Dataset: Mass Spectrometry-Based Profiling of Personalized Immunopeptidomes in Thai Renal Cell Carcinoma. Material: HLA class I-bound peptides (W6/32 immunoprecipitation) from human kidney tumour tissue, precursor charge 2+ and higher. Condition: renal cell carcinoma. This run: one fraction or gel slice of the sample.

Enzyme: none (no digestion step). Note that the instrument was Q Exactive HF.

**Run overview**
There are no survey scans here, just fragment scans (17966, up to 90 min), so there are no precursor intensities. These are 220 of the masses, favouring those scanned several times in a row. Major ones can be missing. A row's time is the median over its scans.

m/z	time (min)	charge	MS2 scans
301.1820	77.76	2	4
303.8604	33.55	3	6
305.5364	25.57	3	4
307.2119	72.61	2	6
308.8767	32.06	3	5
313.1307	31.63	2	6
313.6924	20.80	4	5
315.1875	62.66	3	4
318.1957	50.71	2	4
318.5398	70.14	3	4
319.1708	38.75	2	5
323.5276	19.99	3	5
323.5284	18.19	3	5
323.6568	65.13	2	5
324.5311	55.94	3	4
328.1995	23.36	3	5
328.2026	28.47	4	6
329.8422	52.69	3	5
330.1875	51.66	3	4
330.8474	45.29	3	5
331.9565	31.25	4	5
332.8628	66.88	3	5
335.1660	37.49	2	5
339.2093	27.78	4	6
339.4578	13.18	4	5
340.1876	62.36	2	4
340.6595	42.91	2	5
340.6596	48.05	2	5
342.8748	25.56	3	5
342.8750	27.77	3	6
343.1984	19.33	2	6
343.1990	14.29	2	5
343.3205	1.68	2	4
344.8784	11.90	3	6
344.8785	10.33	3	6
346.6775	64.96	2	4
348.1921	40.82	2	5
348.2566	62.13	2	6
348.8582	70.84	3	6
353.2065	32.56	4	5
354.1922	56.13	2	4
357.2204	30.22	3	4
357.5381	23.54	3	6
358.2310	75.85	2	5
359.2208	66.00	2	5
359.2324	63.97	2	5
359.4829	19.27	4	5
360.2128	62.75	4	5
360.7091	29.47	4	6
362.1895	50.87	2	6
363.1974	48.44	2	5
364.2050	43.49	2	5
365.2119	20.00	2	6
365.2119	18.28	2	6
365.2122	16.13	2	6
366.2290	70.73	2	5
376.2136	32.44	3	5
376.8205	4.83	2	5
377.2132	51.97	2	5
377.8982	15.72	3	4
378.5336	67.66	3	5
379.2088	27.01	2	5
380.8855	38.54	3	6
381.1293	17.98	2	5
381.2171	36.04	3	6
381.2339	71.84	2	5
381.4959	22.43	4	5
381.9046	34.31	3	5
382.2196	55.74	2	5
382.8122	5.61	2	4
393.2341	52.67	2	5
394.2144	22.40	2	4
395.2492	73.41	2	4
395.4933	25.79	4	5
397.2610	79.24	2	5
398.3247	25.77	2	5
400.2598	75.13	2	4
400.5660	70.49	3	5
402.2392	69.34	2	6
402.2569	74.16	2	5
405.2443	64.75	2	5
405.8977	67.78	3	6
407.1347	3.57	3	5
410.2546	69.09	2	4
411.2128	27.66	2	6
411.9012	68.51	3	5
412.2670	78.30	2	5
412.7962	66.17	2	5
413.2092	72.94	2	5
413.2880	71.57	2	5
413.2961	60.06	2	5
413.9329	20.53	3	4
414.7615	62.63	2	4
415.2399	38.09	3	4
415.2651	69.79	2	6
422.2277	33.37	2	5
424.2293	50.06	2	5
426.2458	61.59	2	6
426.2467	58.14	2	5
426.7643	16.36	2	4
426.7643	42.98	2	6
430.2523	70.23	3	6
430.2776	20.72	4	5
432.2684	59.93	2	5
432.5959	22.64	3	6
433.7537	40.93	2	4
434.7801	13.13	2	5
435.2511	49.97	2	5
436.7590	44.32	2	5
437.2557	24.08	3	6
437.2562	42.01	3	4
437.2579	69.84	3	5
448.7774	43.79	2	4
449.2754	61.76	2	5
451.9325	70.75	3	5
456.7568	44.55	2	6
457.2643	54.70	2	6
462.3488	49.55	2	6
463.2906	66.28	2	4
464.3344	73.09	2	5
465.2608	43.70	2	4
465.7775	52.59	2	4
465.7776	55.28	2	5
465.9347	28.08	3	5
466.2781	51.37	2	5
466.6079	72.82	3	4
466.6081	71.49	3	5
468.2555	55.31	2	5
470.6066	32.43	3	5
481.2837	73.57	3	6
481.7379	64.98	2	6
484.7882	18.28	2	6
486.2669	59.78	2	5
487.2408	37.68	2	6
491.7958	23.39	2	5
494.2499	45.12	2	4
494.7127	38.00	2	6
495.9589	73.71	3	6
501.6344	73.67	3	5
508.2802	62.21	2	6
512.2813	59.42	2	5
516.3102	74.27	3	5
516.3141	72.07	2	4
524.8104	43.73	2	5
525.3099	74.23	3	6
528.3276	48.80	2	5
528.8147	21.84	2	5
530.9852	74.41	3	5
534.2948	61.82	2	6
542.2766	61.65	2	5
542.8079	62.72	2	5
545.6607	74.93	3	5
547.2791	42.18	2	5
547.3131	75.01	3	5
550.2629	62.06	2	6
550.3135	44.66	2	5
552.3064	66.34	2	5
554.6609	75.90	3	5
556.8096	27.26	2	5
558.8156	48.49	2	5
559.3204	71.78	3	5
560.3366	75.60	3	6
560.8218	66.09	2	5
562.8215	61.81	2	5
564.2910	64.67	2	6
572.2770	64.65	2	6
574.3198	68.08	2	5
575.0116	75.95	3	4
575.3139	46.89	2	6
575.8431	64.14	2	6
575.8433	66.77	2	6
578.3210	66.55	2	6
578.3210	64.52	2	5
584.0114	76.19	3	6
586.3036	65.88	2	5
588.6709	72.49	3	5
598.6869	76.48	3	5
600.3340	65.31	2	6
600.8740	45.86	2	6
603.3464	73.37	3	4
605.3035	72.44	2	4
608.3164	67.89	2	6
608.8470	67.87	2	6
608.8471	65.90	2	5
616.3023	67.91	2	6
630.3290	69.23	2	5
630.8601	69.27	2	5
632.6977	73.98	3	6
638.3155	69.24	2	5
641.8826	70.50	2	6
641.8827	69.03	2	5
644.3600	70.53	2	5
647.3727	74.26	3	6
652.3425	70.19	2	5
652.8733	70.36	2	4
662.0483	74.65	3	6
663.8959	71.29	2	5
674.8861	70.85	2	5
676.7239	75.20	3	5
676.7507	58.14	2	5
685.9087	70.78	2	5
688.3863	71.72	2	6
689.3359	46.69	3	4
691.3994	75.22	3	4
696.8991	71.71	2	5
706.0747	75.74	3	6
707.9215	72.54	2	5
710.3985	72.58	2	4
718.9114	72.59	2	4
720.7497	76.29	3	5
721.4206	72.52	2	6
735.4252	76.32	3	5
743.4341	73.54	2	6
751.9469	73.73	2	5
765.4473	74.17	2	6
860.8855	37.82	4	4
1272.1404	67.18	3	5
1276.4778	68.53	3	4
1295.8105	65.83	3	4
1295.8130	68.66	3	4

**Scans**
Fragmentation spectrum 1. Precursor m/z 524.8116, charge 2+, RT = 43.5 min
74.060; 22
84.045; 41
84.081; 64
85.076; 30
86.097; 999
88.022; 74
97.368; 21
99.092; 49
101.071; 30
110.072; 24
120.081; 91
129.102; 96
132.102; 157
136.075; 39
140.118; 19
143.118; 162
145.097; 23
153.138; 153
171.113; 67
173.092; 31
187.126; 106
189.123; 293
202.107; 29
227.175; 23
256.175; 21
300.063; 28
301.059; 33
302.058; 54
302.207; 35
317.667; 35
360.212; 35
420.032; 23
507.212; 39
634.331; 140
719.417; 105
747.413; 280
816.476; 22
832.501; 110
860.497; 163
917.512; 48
Proposed peptide: VRYSQLLGL, probability 95%
Identified fragments: imm Q-NH3 (84.045) | imm L/I (86.097) | imm Q (101.071) | y1 (132.102) | imm Y (136.075) | y2-H2O (171.113) | y2 (189.123) | internal-LL (227.175) | b2 (256.175) | y3 (302.207) | b5(2+) (317.667) | b5 (634.331) | a6 (719.417) | b6 (747.413) | a7 (832.501) | b7 (860.497) | b8 (917.512)

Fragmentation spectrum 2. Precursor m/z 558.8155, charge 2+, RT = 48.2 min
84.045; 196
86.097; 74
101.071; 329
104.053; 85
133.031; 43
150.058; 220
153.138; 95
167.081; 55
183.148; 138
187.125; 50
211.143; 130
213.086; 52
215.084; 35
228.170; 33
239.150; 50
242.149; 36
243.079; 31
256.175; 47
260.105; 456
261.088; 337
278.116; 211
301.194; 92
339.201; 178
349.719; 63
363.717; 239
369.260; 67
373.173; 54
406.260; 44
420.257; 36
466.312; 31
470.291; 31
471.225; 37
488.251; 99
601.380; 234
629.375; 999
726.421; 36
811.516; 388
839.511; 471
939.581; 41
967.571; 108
Proposed peptide: VRLPYPLQM, probability 99%
Identified fragments: imm Q-NH3 (84.045) | imm L/I (86.097) | imm Q (101.071) | imm M (104.053) | y1 (150.058) | internal-LP-CO (183.148) | internal-LP (211.143) | b2-NH3 (239.150) | internal-LQ (242.149) | b2 (256.175) | y2-H2O (260.105) | y2-NH3 (261.088) | y2 (278.116) | internal-PLQ (339.201) | b6(2+) (363.717) | b3 (369.260) | b7(2+) (420.257) | b4 (466.312) | y4-NH3 (471.225) | y4 (488.251) | a5 (601.380) | b5 (629.375) | b6 (726.421) | a7 (811.516) | b7 (839.511) | b8 (967.571)

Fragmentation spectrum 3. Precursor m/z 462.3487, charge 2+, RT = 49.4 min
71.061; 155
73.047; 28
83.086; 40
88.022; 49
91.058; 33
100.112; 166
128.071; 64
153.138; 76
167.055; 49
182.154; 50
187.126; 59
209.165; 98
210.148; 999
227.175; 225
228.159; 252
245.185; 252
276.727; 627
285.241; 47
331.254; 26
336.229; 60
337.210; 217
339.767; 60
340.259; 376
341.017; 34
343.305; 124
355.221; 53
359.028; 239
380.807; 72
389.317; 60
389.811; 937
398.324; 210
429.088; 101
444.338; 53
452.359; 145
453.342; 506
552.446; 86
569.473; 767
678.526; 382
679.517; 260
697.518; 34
Proposed peptide: LLLLLLLL, probability 20% or LLILLLLL, probability 10% or LILLLLLL, probability 10%
Leucine and isoleucine cannot be told apart here.
Identified fragments for the first candidate: b2-H2O (209.165) | b2 (227.175) | y2 (245.185) | b3 (340.259) | b4 (453.342) | b6 (679.517) | y6 (697.518)

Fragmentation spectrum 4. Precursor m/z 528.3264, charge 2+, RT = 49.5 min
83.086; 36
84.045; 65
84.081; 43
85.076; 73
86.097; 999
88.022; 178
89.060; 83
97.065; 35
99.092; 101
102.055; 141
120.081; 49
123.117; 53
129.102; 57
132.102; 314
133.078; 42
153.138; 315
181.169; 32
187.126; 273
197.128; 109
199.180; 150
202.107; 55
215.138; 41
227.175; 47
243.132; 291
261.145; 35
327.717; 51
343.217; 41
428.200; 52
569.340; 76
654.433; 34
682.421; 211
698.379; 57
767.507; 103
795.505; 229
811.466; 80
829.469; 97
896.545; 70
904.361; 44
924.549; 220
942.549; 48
Proposed peptide: ILARDILEI, probability 99%
Identified fragments: imm E-H2O (84.045) | imm L/I (86.097) | imm E (102.055) | y1 (132.102) | a2 (199.180) | b2 (227.175) | y2-H2O (243.132) | y2 (261.145) | b5 (569.340) | a6 (654.433) | b6 (682.421) | a7 (767.507) | b7 (795.505) | y7-H2O (811.466) | y7 (829.469) | b8 (924.549) | y8 (942.549)

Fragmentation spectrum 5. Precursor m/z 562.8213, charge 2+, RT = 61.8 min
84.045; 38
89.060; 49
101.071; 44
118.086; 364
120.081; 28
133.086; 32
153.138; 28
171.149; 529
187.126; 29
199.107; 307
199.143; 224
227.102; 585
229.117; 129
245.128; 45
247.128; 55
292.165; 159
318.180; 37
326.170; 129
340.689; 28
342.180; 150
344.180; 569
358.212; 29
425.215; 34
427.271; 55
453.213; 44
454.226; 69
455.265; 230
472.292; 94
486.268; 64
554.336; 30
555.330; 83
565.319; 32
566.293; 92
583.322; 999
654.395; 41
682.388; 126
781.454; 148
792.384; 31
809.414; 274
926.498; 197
Proposed peptide: VVPPFLQPEV, probability 90%
Identified fragments: imm E-H2O (84.045) | imm Q (101.071) | y1 (118.086) | imm F (120.081) | a2 (171.149) | b2 (199.143) | y2-H2O (229.117) | y2 (247.128) | y3-H2O (326.170) | internal-PPF (342.180) | y3 (344.180) | internal-PFL (358.212) | y4-H2O (454.226) | internal-PPFL (455.265) | internal-PFLQ (486.268) | internal-PPFLQ (583.322) | b7 (781.454) | y8 (926.498)

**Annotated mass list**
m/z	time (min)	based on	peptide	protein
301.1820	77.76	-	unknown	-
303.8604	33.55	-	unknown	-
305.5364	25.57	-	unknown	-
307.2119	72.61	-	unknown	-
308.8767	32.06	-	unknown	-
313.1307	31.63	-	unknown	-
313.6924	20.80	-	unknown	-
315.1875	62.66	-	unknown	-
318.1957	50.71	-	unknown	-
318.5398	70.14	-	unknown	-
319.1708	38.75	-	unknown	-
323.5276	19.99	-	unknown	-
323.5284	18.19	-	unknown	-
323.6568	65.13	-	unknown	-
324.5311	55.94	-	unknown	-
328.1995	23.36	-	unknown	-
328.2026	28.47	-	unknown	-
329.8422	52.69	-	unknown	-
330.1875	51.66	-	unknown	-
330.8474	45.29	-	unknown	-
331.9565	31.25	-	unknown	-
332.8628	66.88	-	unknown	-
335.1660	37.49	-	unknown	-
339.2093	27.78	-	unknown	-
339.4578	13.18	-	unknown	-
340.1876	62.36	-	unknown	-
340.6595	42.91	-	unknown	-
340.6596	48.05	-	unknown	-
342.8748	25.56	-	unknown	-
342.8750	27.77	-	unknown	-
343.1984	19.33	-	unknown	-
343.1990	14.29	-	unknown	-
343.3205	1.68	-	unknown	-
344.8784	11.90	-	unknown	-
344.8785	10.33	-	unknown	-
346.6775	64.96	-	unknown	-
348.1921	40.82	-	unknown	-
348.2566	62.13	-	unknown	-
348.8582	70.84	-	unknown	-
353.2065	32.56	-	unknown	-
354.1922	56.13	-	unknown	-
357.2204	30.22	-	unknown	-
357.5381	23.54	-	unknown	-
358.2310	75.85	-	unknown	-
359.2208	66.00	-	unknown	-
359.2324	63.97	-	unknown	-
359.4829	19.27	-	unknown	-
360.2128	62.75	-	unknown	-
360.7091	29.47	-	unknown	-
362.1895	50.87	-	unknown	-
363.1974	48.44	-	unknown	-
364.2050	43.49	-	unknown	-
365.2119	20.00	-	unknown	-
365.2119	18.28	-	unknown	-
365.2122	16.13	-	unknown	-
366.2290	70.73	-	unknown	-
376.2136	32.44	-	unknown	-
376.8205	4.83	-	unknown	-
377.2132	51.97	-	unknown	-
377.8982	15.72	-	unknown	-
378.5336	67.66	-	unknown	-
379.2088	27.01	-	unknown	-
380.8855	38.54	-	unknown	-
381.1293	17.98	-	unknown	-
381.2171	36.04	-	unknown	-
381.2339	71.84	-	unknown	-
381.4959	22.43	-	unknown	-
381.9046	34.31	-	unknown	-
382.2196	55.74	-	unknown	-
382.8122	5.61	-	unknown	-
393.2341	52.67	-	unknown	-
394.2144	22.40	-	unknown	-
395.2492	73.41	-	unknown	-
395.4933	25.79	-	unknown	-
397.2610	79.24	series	probably an ethoxylated polymer, in a series with steps of C2H4O	-
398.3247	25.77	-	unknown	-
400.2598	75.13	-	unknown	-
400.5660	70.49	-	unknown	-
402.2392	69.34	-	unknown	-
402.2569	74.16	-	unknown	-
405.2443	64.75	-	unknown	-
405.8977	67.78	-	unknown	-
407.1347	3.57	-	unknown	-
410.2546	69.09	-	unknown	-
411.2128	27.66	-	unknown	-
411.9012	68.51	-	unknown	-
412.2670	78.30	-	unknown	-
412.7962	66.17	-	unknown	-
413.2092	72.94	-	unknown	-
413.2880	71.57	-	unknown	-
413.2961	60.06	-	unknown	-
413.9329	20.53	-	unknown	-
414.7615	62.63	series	probably an ethoxylated polymer, in a series with steps of C2H4O	-
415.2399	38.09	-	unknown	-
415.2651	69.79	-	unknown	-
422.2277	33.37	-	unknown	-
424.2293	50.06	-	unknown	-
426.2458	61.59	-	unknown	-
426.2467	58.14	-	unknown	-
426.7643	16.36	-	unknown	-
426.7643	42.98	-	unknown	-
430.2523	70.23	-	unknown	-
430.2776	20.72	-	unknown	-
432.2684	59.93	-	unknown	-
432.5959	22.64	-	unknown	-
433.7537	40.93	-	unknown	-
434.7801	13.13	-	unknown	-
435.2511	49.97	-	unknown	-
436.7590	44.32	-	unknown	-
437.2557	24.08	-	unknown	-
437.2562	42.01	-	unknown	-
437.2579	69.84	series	probably an ethoxylated polymer, in a series with steps of C2H4O	-
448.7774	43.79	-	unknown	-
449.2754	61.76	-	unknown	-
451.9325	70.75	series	probably an ethoxylated polymer, in a series with steps of C2H4O	-
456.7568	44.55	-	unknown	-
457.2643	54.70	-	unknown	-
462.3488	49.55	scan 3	LLLLLLLL (only a guess)	LRP8 (or a close relative), if the peptide is right
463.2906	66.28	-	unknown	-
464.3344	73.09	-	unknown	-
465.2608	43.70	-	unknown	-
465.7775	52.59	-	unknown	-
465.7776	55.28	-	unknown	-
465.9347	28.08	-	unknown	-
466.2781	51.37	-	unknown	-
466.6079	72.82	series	probably an ethoxylated polymer, in a series with steps of C2H4O	-
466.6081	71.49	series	probably an ethoxylated polymer, in a series with steps of C2H4O	-
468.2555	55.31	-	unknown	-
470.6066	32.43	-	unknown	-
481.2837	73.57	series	probably an ethoxylated polymer, in a series with steps of C2H4O	-
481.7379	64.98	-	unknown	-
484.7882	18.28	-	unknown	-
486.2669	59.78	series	probably an ethoxylated polymer, in a series with steps of C2H4O	-
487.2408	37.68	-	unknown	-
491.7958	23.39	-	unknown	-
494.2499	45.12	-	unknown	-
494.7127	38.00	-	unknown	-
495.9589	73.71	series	probably an ethoxylated polymer, in a series with steps of C2H4O	-
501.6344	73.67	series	probably an ethoxylated polymer, in a series with steps of C2H4O	-
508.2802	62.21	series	probably an ethoxylated polymer, in a series with steps of C2H4O	-
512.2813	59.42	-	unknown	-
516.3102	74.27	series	probably an ethoxylated polymer, in a series with steps of C2H4O	-
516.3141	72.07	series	probably an ethoxylated polymer, in a series with steps of C2H4O	-
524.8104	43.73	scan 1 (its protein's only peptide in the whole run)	VRYSQLLGL	SNX17 (rests on one peptide)
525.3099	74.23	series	probably an ethoxylated polymer, in a series with steps of C2H4O	-
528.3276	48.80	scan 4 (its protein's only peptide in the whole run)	ILARDILEI	PSMD8 (rests on one peptide)
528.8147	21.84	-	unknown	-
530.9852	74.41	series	probably an ethoxylated polymer, in a series with steps of C2H4O	-
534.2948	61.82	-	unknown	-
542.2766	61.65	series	probably an ethoxylated polymer, in a series with steps of C2H4O	-
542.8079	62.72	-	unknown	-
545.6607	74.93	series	probably an ethoxylated polymer, in a series with steps of C2H4O	-
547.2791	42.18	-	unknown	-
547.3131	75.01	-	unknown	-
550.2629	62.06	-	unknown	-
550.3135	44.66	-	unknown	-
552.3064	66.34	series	probably an ethoxylated polymer, in a series with steps of C2H4O	-
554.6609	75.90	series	probably an ethoxylated polymer, in a series with steps of C2H4O	-
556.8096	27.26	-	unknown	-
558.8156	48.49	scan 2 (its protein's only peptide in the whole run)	VRLPYPLQM	EMC7 (rests on one peptide)
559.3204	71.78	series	probably an ethoxylated polymer, in a series with steps of C2H4O	-
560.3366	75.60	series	probably an ethoxylated polymer, in a series with steps of C2H4O	-
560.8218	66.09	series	probably an ethoxylated polymer, in a series with steps of C2H4O	-
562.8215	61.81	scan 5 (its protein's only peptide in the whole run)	VVPPFLQPEV	CSN2 of Bos taurus, a contaminant (rests on one peptide)
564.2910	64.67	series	probably an ethoxylated polymer, in a series with steps of C2H4O	-
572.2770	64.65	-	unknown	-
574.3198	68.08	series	probably an ethoxylated polymer, in a series with steps of C2H4O	-
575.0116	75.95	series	probably an ethoxylated polymer, in a series with steps of C2H4O	-
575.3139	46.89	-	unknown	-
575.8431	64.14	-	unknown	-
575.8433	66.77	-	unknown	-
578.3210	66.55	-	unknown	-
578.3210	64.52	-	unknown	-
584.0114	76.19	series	probably an ethoxylated polymer, in a series with steps of C2H4O	-
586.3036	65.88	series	probably an ethoxylated polymer, in a series with steps of C2H4O	-
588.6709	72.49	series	probably an ethoxylated polymer, in a series with steps of C2H4O	-
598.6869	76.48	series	probably an ethoxylated polymer, in a series with steps of C2H4O	-
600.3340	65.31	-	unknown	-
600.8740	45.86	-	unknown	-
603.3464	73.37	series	probably an ethoxylated polymer, in a series with steps of C2H4O	-
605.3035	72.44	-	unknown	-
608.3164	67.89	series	probably an ethoxylated polymer, in a series with steps of C2H4O	-
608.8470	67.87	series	probably an ethoxylated polymer, in a series with steps of C2H4O	-
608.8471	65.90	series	probably an ethoxylated polymer, in a series with steps of C2H4O	-
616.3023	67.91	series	probably an ethoxylated polymer, in a series with steps of C2H4O	-
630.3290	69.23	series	probably an ethoxylated polymer, in a series with steps of C2H4O	-
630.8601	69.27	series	probably an ethoxylated polymer, in a series with steps of C2H4O	-
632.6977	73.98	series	probably an ethoxylated polymer, in a series with steps of C2H4O	-
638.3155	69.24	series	probably an ethoxylated polymer, in a series with steps of C2H4O	-
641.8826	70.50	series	probably an ethoxylated polymer, in a series with steps of C2H4O	-
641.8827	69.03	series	probably an ethoxylated polymer, in a series with steps of C2H4O	-
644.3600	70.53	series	probably an ethoxylated polymer, in a series with steps of C2H4O	-
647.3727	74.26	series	probably an ethoxylated polymer, in a series with steps of C2H4O	-
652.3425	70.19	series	probably an ethoxylated polymer, in a series with steps of C2H4O	-
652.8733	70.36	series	probably an ethoxylated polymer, in a series with steps of C2H4O	-
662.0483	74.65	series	probably an ethoxylated polymer, in a series with steps of C2H4O	-
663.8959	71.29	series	probably an ethoxylated polymer, in a series with steps of C2H4O	-
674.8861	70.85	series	probably an ethoxylated polymer, in a series with steps of C2H4O	-
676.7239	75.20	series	probably an ethoxylated polymer, in a series with steps of C2H4O	-
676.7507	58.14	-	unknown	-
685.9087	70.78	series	probably an ethoxylated polymer, in a series with steps of C2H4O	-
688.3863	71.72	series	probably an ethoxylated polymer, in a series with steps of C2H4O	-
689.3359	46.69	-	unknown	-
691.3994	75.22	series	probably an ethoxylated polymer, in a series with steps of C2H4O	-
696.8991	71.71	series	probably an ethoxylated polymer, in a series with steps of C2H4O	-
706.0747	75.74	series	probably an ethoxylated polymer, in a series with steps of C2H4O	-
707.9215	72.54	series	probably an ethoxylated polymer, in a series with steps of C2H4O	-
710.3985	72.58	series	probably an ethoxylated polymer, in a series with steps of C2H4O	-
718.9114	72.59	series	probably an ethoxylated polymer, in a series with steps of C2H4O	-
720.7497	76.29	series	probably an ethoxylated polymer, in a series with steps of C2H4O	-
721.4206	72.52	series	probably an ethoxylated polymer, in a series with steps of C2H4O	-
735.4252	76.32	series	probably an ethoxylated polymer, in a series with steps of C2H4O	-
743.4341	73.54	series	probably an ethoxylated polymer, in a series with steps of C2H4O	-
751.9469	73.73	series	probably an ethoxylated polymer, in a series with steps of C2H4O	-
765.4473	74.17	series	probably an ethoxylated polymer, in a series with steps of C2H4O	-
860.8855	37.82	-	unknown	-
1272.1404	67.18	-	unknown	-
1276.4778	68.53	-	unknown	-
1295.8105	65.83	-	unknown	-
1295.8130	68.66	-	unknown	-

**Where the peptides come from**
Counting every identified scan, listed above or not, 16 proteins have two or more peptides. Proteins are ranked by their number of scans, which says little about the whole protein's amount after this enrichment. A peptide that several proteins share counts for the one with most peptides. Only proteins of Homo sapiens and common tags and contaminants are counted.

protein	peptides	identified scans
Annexin A1 (ANXA1, P04083)	2	15
Low-density lipoprotein receptor-related protein 8 (LRP8, Q14114) (or a close relative)	2	14
Albumin (ALB, P02769, Bos taurus), a common contaminant	3	6
Alpha-1-antitrypsin (SERPINA1, P01009)	2	5
tRNA (guanine(27)-N(2))-dimethyltransferase (TRMT1L, Q7Z2T5)	3	4
Alpha-crystallin B chain (CRYAB, P02511)	3	4
Golgi-specific brefeldin A-resistance guanine nucleotide exchange factor 1 (GBF1, Q92538)	2	4
Probable E3 ubiquitin-protein ligase HERC4 (HERC4, Q5GLZ8)	2	4
Protein mono-ADP-ribosyltransferase PARP14 (PARP14, Q460N5)	2	4
ATP-dependent RNA helicase DHX15 (DHX15, O43143)	2	3
Neuroblast differentiation-associated protein AHNAK (AHNAK, Q09666)	2	3
Tumor necrosis factor ligand superfamily member 10 (TNFSF10, P50591)	2	3
Phosphoglycerate kinase 1 (PGK1, P00558)	2	2
Glutamine--fructose-6-phosphate aminotransferase [isomerizing] 2 (GFPT2, O94808)	2	2
Protein transport protein Sec23B (SEC23B, Q15437)	2	2
L-lactate dehydrogenase A chain (LDHA, P00338)	2	2